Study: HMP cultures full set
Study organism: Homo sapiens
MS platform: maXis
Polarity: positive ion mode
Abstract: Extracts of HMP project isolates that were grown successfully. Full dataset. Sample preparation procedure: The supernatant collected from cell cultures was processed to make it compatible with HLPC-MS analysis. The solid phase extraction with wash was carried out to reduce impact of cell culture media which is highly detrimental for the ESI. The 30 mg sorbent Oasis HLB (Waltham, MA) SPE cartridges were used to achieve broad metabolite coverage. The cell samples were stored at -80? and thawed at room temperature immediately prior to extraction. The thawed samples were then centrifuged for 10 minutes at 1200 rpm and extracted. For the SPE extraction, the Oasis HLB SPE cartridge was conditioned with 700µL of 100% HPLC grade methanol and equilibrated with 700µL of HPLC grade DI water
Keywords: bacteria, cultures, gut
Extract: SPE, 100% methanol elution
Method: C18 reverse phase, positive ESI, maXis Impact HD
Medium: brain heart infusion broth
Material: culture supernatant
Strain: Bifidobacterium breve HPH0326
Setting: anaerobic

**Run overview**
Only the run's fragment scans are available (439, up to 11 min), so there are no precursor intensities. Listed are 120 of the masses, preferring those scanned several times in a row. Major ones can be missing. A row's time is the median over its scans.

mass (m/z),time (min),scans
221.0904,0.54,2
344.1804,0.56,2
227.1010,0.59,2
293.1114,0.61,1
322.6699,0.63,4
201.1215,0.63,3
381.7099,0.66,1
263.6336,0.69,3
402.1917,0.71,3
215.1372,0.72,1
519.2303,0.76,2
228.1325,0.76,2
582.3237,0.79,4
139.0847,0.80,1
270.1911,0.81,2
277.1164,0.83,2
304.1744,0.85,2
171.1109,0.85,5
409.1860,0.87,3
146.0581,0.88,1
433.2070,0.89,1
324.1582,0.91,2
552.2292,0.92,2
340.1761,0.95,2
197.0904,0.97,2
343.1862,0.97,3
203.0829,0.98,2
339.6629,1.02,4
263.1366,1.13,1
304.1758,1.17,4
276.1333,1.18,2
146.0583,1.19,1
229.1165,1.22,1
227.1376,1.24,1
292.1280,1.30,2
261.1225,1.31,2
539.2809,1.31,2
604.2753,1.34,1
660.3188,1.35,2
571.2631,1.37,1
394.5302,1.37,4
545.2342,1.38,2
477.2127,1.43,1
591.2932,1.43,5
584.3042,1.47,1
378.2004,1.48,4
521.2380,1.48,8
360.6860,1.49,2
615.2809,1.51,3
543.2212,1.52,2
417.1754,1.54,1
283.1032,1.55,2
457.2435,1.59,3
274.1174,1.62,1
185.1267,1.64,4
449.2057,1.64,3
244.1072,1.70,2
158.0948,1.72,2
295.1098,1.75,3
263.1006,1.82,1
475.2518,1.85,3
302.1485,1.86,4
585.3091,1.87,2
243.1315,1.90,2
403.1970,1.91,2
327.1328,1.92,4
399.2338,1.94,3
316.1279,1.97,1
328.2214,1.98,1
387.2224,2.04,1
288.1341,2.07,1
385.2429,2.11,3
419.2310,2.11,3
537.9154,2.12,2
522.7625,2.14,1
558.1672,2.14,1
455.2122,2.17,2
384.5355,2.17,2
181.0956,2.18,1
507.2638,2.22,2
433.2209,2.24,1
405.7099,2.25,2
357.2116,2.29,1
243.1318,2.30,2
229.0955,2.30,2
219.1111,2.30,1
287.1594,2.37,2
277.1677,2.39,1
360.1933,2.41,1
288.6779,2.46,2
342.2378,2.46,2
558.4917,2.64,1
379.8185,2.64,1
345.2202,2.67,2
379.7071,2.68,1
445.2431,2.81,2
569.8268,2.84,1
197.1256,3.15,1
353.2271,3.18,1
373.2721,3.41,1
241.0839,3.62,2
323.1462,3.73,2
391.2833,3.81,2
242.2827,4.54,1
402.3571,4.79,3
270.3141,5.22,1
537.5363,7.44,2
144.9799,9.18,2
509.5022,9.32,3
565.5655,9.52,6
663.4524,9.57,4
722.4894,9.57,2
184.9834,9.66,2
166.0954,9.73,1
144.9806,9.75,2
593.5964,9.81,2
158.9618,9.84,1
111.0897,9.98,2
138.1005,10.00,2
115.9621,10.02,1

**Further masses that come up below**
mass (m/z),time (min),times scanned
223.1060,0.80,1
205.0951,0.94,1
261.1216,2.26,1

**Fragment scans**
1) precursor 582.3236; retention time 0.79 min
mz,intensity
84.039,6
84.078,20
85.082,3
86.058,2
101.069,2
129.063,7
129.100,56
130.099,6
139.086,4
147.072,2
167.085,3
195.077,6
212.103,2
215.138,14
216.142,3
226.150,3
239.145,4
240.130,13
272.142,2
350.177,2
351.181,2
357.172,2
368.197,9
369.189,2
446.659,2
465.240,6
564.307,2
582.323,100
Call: Likely formula C26H43N7O8 ([M+H]+, ion C26H44N7O8+). Confidence 0.94. Likely class: Polypeptides.
Peak formulas, by exact mass: m/z 139.086 C7H11N2O+; m/z 167.085 C13H11+; m/z 195.077 C12H9N3+•; m/z 212.103 C9H14N3O3+; m/z 215.138 C10H19N2O3+; m/z 226.150 C6H20N5O4+; m/z 239.145 C6H19N6O4+; m/z 240.130 C6H18N5O5+; m/z 351.181 C19H27O6+; m/z 582.323 C26H44N7O8+ precursor

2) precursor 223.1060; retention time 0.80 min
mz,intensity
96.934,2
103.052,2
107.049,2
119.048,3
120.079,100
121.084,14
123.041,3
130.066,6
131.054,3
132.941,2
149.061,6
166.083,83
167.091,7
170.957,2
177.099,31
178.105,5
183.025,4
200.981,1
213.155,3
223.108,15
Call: Glycyl-L-phenylalanine, C11H14N2O3, [M+H]+, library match (level 2). SMILES NCC(=O)NC(Cc1ccccc1)C(=O)O. Class: Carboxylic acids and derivatives.
Peak formulas, by exact mass: m/z 119.048 C8H7O+; m/z 120.079 C8H10N+ phenylalanine immonium; m/z 223.108 C11H15N2O3+ precursor

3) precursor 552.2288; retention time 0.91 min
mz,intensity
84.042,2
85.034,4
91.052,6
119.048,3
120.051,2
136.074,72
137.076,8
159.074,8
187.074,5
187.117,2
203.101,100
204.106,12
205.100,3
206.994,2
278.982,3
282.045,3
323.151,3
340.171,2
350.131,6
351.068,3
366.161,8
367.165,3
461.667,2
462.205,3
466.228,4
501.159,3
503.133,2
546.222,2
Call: [M+H]+ of C24H33N5O10; a weak lead is CC(NC(=O)C(N)CC(=O)O)C(=O)NC(Cc1ccc(O)cc1)C(=O)N1CCCC1C(=O)NC(CO)C(=O)O or something close to it. Confidence 0.52. Likely class: Polypeptides.
Peak formulas, by exact mass: m/z 136.074 C8H10NO+; m/z 203.101 C8H15N2O4+; m/z 366.161 C12H24N5O8+

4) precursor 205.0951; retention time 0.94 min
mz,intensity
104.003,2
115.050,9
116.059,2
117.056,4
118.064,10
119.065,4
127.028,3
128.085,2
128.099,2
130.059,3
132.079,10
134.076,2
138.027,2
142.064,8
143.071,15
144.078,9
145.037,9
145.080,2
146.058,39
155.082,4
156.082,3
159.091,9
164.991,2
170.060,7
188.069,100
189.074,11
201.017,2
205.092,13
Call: Tryptophan, NC(Cc1c[nH]c2ccccc12)C(=O)O; C11H12N2O2, [M+H]+. No standard was run. Confidence 0.91. Likely class: Indoles and derivatives.
Possible structures for C11H12N2O2 [M+H]+ (probability): Tryptophan, NC(Cc1c[nH]c2ccccc12)C(=O)O (91%); something else (9%)
Peak formulas, by exact mass: m/z 115.050 C4H7N2O2+ (C7H6 lost); m/z 118.064 C8H8N+ (C3H5NO2 lost); m/z 132.079 C9H10N+ (C2H3NO2 lost); m/z 142.064 C10H8N+ (CH5NO2 lost); m/z 159.091 C10H11N2+ tryptophan immonium; m/z 170.060 C11H8NO+ (H2O + NH3 lost); m/z 188.069 C11H10NO2+ (NH3 lost)

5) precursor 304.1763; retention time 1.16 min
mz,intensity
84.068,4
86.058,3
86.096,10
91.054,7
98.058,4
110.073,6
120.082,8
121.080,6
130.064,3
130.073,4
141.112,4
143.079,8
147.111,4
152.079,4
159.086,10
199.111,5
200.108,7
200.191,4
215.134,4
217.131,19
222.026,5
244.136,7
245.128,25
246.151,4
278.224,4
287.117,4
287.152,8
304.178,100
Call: [M+H]+ of C15H21N5O2; a weak lead is N=C(N)NCCCC1NC(=O)C(Cc2ccccc2)NC1=O or something close to it. Confidence 0.68.
Peak formulas, by exact mass: m/z 86.096 C5H12N+; m/z 91.054 C7H7+; m/z 130.064 C9H8N+; m/z 141.112 C6H13N4+; m/z 159.086 C5H11N4O2+; m/z 217.131 C11H15N5+•; m/z 245.128 C14H17N2O2+ (CH5N3 lost); m/z 287.152 C15H19N4O2+ (NH3 lost); m/z 304.178 C15H22N5O2+ precursor

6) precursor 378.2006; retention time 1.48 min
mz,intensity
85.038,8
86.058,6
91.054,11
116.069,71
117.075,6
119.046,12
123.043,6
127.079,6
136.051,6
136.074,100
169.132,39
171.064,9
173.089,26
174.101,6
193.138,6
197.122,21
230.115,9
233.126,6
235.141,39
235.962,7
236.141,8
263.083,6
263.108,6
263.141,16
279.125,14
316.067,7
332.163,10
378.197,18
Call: Likely formula C19H27N3O5 ([M+H]+, ion C19H28N3O5+). Confidence 0.79. Likely class: Carboxylic acids and derivatives.
Possible structures for C19H27N3O5 [M+H]+ (probability): Tyr-Val-Pro, CC(C)C(NC(=O)C(N)Cc1ccc(O)cc1)C(=O)N1CCCC1C(=O)O (20%); Val-Tyr-Pro, CC(C)C(N)C(=O)NC(Cc1ccc(O)cc1)C(=O)N1CCCC1C(=O)O (20%); something else (60%)
Peak formulas, by exact mass: m/z 91.054 C7H7+; m/z 119.046 C3H7N2O3+; m/z 123.043 C7H7O2+; m/z 136.051 C6H6N3O+; m/z 136.074 C8H10NO+; m/z 169.132 C9H17N2O+; m/z 171.064 C8H11O4+; m/z 174.101 C10H12N3+; m/z 233.126 C13H17N2O2+; m/z 263.108 C18H15O2+; m/z 263.141 C17H17N3+•; m/z 279.125 C18H17NO2+•

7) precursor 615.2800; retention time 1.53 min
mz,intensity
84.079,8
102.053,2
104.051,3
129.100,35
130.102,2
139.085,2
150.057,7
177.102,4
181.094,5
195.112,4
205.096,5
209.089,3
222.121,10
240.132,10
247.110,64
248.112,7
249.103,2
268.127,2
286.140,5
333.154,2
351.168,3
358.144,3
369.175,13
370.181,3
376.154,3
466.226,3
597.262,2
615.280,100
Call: Likely formula C26H42N6O9S ([M+H]+, ion C26H43N6O9S+). Confidence 0.94. Likely class: Polypeptides.
Possible structures for C26H42N6O9S [M+H]+ (probability): CSCCC(NC(=O)C1CCCN1C(=O)C(CCC(=O)O)NC(=O)C(CCCCN)NC(=O)C1CCC(=O)N1)C(=O)O (in silico) (23%); something else (77%)
Peak formulas, by exact mass: m/z 150.057 C5H12NO2S+; m/z 177.102 C10H13N2O+; m/z 195.112 C10H15N2O2+; m/z 205.096 C11H13N2O2+; m/z 240.132 C11H18N3O3+; m/z 286.140 C12H20N3O5+; m/z 351.168 C13H27N4O5S+; m/z 369.175 C16H25N4O6+; m/z 615.280 C26H43N6O9S+ precursor

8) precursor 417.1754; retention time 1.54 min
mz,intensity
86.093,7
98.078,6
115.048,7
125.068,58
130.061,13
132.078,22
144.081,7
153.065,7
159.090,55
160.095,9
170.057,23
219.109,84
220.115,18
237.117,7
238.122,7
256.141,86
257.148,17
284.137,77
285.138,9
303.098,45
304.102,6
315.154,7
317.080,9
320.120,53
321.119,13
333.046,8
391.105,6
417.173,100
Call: [M+H]+ of C20H24N4O6; a weak lead is O=C(O)CC(NC(=O)C(Cc1c[nH]c2ccccc12)NC(=O)C1CCCN1)C(=O)O or something close to it. Confidence 0.58.
Peak formulas, by exact mass: m/z 130.061 C4H8N3O2+; m/z 144.081 C10H10N+; m/z 153.065 C7H9N2O2+; m/z 159.090 C10H11N2+; m/z 238.122 C16H16NO+; m/z 256.141 C12H20N2O4+•; m/z 257.148 C12H21N2O4+; m/z 303.098 C15H15N2O5+; m/z 317.080 C18H11N3O3+•; m/z 321.119 C14H17N4O5+ (C6H8O lost); m/z 417.173 C20H25N4O6+ precursor

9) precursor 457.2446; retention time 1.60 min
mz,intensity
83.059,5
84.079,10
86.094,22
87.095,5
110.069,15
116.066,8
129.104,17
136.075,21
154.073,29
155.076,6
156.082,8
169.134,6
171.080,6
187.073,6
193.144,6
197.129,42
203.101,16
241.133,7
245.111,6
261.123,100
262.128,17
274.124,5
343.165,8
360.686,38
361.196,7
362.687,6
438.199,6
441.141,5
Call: Likely formula C24H32N4O5 ([M+H]+, ion C24H33N4O5+). Confidence 0.86. Likely class: Carboxylic acids and derivatives.
Possible structures for C24H32N4O5 [M+H]+ (probability): Mabetailiamide, CC(C)C1NC(=O)C2CCCN2C(=O)C(Cc2ccc(O)cc2)NC(=O)C2CCCN2C1=O (54%); something else (46%)
Peak formulas, by exact mass: m/z 83.059 C4H7N2+; m/z 136.075 C8H10NO+; m/z 154.073 C7H10N2O2+•; m/z 169.134 C9H17N2O+; m/z 171.080 C12H11O+; m/z 197.129 C10H17N2O2+; m/z 203.101 C8H15N2O4+; m/z 241.133 C15H17N2O+; m/z 245.111 C10H17N2O5+; m/z 261.123 C14H17N2O3+; m/z 343.165 C19H23N2O4+

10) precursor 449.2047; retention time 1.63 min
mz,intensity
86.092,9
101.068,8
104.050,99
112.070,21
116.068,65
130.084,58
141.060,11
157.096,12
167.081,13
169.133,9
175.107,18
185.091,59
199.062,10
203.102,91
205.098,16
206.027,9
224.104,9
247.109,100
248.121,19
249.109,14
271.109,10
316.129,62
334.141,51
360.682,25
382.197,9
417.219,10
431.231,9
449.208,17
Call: [M+H]+ of C18H32N4O7S; a weak lead is CSCCC(NC(=O)C(NC(=O)C(N)C(C)O)C(C)O)C(=O)N1CCCC1C(=O)O or something close to it. Confidence 0.55. Likely class: Carboxylic acids and derivatives.
Peak formulas, by exact mass: m/z 104.050 C7H6N+; m/z 157.096 C7H13N2O2+; m/z 167.081 C8H11N2O2+; m/z 169.133 C9H17N2O+; m/z 175.107 C7H15N2O3+; m/z 185.091 C8H13N2O3+; m/z 203.102 C8H15N2O4+; m/z 205.098 C8H17N2O2S+; m/z 247.109 C10H19N2O3S+; m/z 248.121 C15H20OS+•; m/z 249.109 C9H17N2O6+; m/z 316.129 C16H18N3O4+; m/z 449.208 C18H33N4O7S+ precursor

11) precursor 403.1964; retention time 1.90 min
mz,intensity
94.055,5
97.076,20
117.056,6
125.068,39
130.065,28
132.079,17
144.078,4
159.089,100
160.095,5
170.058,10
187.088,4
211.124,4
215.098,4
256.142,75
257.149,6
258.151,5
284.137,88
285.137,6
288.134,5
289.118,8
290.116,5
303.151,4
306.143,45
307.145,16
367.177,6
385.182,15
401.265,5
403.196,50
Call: [M+H]+ of C20H26N4O5; a weak lead is CC(O)C(NC(=O)C(Cc1c[nH]c2ccccc12)NC(=O)C1CCCN1)C(=O)O or something close to it. Confidence 0.65. Likely class: Carboxylic acids and derivatives.
Peak formulas, by exact mass: m/z 97.076 C5H9N2+; m/z 130.065 C9H8N+; m/z 132.079 C9H10N+; m/z 211.124 C14H15N2+; m/z 256.142 C12H20N2O4+•; m/z 257.149 C12H21N2O4+; m/z 284.137 C16H18N3O2+; m/z 288.134 C15H18N3O3+; m/z 289.118 C15H17N2O4+; m/z 290.116 C19H16NO2+; m/z 306.143 C15H20N3O4+ (C5H7NO lost); m/z 367.177 C20H23N4O3+ (2 H2O lost); m/z 403.196 C20H27N4O5+ precursor

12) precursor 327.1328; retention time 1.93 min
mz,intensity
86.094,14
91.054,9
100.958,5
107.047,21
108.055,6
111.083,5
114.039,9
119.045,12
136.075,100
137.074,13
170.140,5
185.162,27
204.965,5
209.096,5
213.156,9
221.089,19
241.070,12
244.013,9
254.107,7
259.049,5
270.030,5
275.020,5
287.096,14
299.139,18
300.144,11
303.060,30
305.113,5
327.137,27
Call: Likely formula C18H18N2O4 ([M+H]+, ion C18H19N2O4+).

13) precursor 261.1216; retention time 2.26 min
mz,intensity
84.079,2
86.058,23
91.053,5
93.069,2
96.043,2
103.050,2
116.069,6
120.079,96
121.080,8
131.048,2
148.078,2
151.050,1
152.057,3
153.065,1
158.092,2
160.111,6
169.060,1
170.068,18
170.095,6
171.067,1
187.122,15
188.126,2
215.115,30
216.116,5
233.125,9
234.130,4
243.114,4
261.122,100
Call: Likely cyclo(-L-Phe-D-6-Hyp), O=C1C(Cc2ccccc2)N=C(O)C2(O)CCCN12 or a close isomer (C14H16N2O3, [M+H]+). Confidence 0.73. Likely class: Carboxylic acids and derivatives.
Peak formulas, by exact mass: m/z 116.069 C5H10NO2+; m/z 160.111 C11H14N+; m/z 170.068 C7H10N2O3+•; m/z 170.095 C12H12N+ (C2H5NO3 lost); m/z 187.122 C12H15N2+ (C2H2O3 lost); m/z 261.122 C14H17N2O3+ precursor

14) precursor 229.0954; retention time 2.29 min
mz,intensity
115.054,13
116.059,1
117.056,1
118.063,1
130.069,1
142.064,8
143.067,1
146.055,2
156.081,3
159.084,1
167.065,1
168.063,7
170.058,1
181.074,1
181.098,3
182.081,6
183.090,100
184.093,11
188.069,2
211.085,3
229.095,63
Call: Likely CC1=NC(C(=O)O)Cc2c1[nH]c1ccccc21 (C13H12N2O2, [M+H]+). Confidence 0.72.
Possible structures for C13H12N2O2 [M+H]+ (probability): CC1=NC(C(=O)O)Cc2c1[nH]c1ccccc21 (72%); something else (28%)
Peak formulas, by exact mass: m/z 115.054 C9H7+; m/z 142.064 C10H8N+ (C3H5NO2 lost); m/z 183.090 C12H11N2+ (CH2O2 lost); m/z 229.095 C13H13N2O2+ precursor

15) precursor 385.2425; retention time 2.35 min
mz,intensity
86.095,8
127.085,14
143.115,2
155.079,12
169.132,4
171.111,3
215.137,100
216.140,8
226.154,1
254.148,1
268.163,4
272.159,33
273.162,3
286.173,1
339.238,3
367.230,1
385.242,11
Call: Likely formula C18H32N4O5 ([M+H]+, ion C18H33N4O5+). Confidence 1.00. Likely class: Polypeptides.
Possible structures for C18H32N4O5 [M+H]+ (probability): CCC(C)C(N)C(=O)NCC(=O)N1CCCC1C(=O)NC(C(=O)O)C(C)C (in silico) (11%); CC(C)CC(N)C(=O)NCC(=O)N1CCCC1C(=O)NC(C(=O)O)C(C)C (in silico) (11%); something else (78%)
Peak formulas, by exact mass: m/z 169.132 C9H17N2O+; m/z 215.137 C10H19N2O3+; m/z 272.159 C12H22N3O4+; m/z 385.242 C18H33N4O5+ precursor

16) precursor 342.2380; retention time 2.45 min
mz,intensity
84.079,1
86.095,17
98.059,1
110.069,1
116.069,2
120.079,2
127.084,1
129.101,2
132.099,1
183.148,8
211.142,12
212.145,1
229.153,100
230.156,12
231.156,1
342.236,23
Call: Level 2: diprotin A | C17H31N3O4 | [M+H]+ | CCC(C)C(N)C(=O)N1CCCC1C(=O)NC(C(=O)O)C(C)CC Regioisomers cannot be ruled out by MS2. Class: Carboxylic acids and derivatives.
Peak formulas, by exact mass: m/z 98.059 C5H8NO+; m/z 183.148 C10H19N2O+; m/z 211.142 C11H19N2O2+; m/z 229.153 C11H21N2O3+; m/z 342.236 C17H32N3O4+ precursor

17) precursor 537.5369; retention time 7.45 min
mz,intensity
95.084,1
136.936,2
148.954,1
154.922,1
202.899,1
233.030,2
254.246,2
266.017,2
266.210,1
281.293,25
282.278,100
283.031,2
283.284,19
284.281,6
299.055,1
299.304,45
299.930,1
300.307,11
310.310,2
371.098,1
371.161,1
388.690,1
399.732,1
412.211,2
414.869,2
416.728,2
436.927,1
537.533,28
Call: [M+H]+ of C34H68N2O2; a weak lead is N-[2-(hexadecanoylamino)ethyl]hexadecanamide, CCCCCCCCCCCCCCCC(=O)NCCNC(=O)CCCCCCCCCCCCCCC or something close to it. Confidence 0.67. Likely class: Fatty Acyls.
Peak formulas, by exact mass: m/z 281.293 C18H37N2+; m/z 282.278 C18H36NO+; m/z 299.304 C18H39N2O+; m/z 537.533 C34H69N2O2+ precursor

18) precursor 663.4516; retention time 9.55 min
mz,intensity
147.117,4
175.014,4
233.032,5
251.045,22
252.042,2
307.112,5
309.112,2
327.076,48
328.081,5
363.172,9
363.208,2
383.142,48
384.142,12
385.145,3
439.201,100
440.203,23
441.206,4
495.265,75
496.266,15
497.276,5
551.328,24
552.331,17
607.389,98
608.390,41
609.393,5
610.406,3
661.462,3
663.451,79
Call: Neutral formula C42H63O4P ([M+H]+); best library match Tris(2,4-di-tert-butylphenyl)phosphate, SMILES CC(C)(C)c1ccc(OP(=O)(Oc2ccc(C(C)(C)C)cc2C(C)(C)C)Oc2ccc(C(C)(C)C)cc2C(C)(C)C)c(C(C)(C)C)c1. Belongs to Organic acids and derivatives / Organic phosphoric acids and derivatives.
Peak formulas, by exact mass: m/z 327.076 C18H16O4P+; m/z 383.142 C22H24O4P+; m/z 439.201 C26H32O4P+; m/z 495.265 C30H40O4P+; m/z 551.328 C34H48O4P+; m/z 552.331 C34H49O4P+•; m/z 607.389 C38H56O4P+ (C4H8 lost); m/z 663.451 C42H64O4P+ precursor

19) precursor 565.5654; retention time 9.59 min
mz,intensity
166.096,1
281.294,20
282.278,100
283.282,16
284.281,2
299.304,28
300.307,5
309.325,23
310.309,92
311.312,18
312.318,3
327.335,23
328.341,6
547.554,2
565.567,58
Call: Likely N-[2-(hexadecanoylamino)ethyl]octadecanamide, CCCCCCCCCCCCCCCCCC(=O)NCCNC(=O)CCCCCCCCCCCCCCC or a close isomer (C36H72N2O2, [M+H]+). Confidence 0.73. Likely class: Fatty Acyls.
Peak formulas, by exact mass: m/z 281.294 C18H37N2+; m/z 282.278 C18H36NO+; m/z 299.304 C18H39N2O+; m/z 309.325 C20H41N2+; m/z 310.309 C20H40NO+; m/z 327.335 C20H43N2O+; m/z 565.567 C36H73N2O2+ precursor

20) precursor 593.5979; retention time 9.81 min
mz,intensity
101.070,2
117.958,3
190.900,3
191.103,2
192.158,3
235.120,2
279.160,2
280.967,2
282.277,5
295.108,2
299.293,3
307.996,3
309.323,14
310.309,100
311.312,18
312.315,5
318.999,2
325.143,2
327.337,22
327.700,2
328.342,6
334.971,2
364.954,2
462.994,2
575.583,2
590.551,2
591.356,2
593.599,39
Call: Likely CCCCCCCCCCCCCCCCCC(=O)NCCNC(=O)CCCCCCCCCCCCCCCCC or a close isomer (C38H76N2O2, [M+H]+). Confidence 0.72. Likely class: Fatty Acyls.
Peak formulas, by exact mass: m/z 282.277 C18H36NO+; m/z 309.323 C20H41N2+; m/z 310.309 C20H40NO+; m/z 327.337 C20H43N2O+; m/z 593.599 C38H77N2O2+ precursor

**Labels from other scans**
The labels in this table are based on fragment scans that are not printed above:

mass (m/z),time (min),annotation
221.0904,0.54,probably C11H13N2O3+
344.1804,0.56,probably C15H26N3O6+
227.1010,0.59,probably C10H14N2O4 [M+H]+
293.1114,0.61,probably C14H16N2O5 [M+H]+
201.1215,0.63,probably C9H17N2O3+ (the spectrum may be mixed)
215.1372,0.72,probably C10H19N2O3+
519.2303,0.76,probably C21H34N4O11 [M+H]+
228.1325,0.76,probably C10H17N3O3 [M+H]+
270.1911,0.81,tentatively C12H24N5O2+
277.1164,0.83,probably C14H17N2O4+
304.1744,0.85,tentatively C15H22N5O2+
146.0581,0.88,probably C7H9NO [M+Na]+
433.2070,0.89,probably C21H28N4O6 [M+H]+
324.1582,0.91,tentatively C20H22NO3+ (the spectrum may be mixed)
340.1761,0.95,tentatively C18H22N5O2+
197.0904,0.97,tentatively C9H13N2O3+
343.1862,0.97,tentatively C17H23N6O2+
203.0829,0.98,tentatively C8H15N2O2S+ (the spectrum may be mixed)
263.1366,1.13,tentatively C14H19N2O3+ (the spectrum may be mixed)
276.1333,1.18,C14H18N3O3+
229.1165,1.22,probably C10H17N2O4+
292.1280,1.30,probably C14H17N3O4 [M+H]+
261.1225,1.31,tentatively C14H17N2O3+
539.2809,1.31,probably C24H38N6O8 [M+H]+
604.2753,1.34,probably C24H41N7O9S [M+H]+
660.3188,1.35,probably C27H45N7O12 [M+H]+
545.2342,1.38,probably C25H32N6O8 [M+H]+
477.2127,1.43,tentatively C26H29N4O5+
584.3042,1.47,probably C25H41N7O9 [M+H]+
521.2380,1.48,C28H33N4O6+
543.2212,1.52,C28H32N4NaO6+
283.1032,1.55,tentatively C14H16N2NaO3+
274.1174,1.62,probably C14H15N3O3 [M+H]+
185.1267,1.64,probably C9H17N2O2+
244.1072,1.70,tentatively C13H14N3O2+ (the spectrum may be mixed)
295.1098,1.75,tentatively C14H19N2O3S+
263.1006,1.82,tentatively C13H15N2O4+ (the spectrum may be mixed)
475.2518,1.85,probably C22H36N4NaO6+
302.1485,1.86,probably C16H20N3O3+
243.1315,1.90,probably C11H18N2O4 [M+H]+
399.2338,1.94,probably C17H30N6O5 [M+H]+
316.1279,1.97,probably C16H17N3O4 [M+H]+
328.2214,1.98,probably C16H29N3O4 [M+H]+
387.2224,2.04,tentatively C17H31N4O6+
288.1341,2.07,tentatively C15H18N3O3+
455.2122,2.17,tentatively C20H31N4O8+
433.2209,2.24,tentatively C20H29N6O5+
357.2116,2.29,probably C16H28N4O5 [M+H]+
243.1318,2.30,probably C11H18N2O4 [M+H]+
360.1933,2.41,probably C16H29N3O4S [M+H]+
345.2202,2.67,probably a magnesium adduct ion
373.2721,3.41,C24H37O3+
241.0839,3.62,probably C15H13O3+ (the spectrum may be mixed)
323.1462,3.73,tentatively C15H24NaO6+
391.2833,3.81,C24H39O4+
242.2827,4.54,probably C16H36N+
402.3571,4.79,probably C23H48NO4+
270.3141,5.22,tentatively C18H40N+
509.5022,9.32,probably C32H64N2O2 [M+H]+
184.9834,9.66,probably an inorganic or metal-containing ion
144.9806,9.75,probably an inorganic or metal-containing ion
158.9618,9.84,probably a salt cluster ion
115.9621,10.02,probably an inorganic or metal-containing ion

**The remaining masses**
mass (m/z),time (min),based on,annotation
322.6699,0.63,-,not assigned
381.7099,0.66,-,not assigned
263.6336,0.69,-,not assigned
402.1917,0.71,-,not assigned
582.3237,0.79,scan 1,probably C26H43N7O8 [M+H]+
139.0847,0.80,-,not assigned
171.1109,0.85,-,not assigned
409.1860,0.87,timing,probably [2M+H]+ of the molecule that gives 205.0951 (Tryptophan)
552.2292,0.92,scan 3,"tentatively CC(NC(=O)C(N)CC(=O)O)C(=O)NC(Cc1ccc(O)cc1)C(=O)N1CCCC1C(=O)NC(CO)C(=O)O or an isomer, C24H33N5O10 [M+H]+"
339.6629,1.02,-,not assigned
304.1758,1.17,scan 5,"tentatively N=C(N)NCCCC1NC(=O)C(Cc2ccccc2)NC1=O or an isomer, C15H21N5O2 [M+H]+"
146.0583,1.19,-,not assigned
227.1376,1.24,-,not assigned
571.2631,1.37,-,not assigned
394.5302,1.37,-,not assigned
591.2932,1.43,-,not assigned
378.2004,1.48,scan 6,probably C19H27N3O5 [M+H]+
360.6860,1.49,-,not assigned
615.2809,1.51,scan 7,probably C26H42N6O9S [M+H]+
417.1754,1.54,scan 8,"tentatively O=C(O)CC(NC(=O)C(Cc1c[nH]c2ccccc12)NC(=O)C1CCCN1)C(=O)O or an isomer, C20H24N4O6 [M+H]+"
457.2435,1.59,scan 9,probably C24H32N4O5 [M+H]+
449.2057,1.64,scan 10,"tentatively CSCCC(NC(=O)C(NC(=O)C(N)C(C)O)C(C)O)C(=O)N1CCCC1C(=O)O or an isomer, C18H32N4O7S [M+H]+"
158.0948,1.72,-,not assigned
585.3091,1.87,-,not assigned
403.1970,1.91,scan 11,"tentatively CC(O)C(NC(=O)C(Cc1c[nH]c2ccccc12)NC(=O)C1CCCN1)C(=O)O or an isomer, C20H26N4O5 [M+H]+"
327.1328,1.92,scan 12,probably C18H18N2O4 [M+H]+
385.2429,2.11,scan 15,probably C18H32N4O5 [M+H]+
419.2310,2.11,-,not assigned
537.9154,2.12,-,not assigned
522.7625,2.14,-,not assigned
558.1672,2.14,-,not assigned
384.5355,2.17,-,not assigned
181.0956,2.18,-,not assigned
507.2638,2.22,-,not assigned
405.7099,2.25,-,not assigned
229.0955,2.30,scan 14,"likely CC1=NC(C(=O)O)Cc2c1[nH]c1ccccc21, C13H12N2O2 [M+H]+"
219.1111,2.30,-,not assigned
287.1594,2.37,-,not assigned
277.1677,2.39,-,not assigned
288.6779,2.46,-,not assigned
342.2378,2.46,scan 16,"putatively diprotin A or an isomer, C17H31N3O4 [M+H]+"
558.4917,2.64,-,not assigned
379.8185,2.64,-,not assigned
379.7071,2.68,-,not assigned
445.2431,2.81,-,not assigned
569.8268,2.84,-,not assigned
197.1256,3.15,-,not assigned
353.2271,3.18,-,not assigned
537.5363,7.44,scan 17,"tentatively N-[2-(hexadecanoylamino)ethyl]hexadecanamide or an isomer, C34H68N2O2 [M+H]+, usually a lab contaminant"
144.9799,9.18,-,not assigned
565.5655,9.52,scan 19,"likely N-[2-(hexadecanoylamino)ethyl]octadecanamide or an isomer, C36H72N2O2 [M+H]+, usually a lab contaminant"
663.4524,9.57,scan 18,"putatively Tris(2,4-di-tert-butylphenyl)phosphate, C42H63O4P [M+H]+, usually a lab contaminant"
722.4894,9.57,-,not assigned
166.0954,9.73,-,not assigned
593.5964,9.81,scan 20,"likely CCCCCCCCCCCCCCCCCC(=O)NCCNC(=O)CCCCCCCCCCCCCCCCC or an isomer, C38H76N2O2 [M+H]+, usually a lab contaminant"
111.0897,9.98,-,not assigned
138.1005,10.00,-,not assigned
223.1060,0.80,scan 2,"putatively Glycyl-L-phenylalanine, C11H14N2O3 [M+H]+"
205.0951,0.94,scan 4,"Tryptophan, C11H12N2O2 [M+H]+"
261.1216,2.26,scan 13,"likely cyclo(-L-Phe-D-6-Hyp) or an isomer, C14H16N2O3 [M+H]+"

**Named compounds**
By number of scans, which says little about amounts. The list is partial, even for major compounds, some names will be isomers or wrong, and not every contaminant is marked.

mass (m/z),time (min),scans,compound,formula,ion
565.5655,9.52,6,"likely N-[2-(hexadecanoylamino)ethyl]octadecanamide or an isomer, usually a lab contaminant",C36H72N2O2,[M+H]+
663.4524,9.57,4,"putatively Tris(2,4-di-tert-butylphenyl)phosphate, usually a lab contaminant",C42H63O4P,[M+H]+
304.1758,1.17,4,tentatively N=C(N)NCCCC1NC(=O)C(Cc2ccccc2)NC1=O or an isomer,C15H21N5O2,[M+H]+
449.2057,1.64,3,tentatively CSCCC(NC(=O)C(NC(=O)C(N)C(C)O)C(C)O)C(=O)N1CCCC1C(=O)O or an isomer,C18H32N4O7S,[M+H]+
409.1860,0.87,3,Tryptophan,C11H12N2O2,probably [2M+H]+
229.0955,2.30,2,likely CC1=NC(C(=O)O)Cc2c1[nH]c1ccccc21,C13H12N2O2,[M+H]+
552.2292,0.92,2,tentatively CC(NC(=O)C(N)CC(=O)O)C(=O)NC(Cc1ccc(O)cc1)C(=O)N1CCCC1C(=O)NC(CO)C(=O)O or an isomer,C24H33N5O10,[M+H]+
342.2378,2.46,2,putatively diprotin A or an isomer,C17H31N3O4,[M+H]+
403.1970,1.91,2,tentatively CC(O)C(NC(=O)C(Cc1c[nH]c2ccccc12)NC(=O)C1CCCN1)C(=O)O or an isomer,C20H26N4O5,[M+H]+
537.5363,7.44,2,"tentatively N-[2-(hexadecanoylamino)ethyl]hexadecanamide or an isomer, usually a lab contaminant",C34H68N2O2,[M+H]+
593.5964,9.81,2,"likely CCCCCCCCCCCCCCCCCC(=O)NCCNC(=O)CCCCCCCCCCCCCCCCC or an isomer, usually a lab contaminant",C38H76N2O2,[M+H]+
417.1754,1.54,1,tentatively O=C(O)CC(NC(=O)C(Cc1c[nH]c2ccccc12)NC(=O)C1CCCN1)C(=O)O or an isomer,C20H24N4O6,[M+H]+
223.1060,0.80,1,putatively Glycyl-L-phenylalanine,C11H14N2O3,[M+H]+
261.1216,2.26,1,likely cyclo(-L-Phe-D-6-Hyp) or an isomer,C14H16N2O3,[M+H]+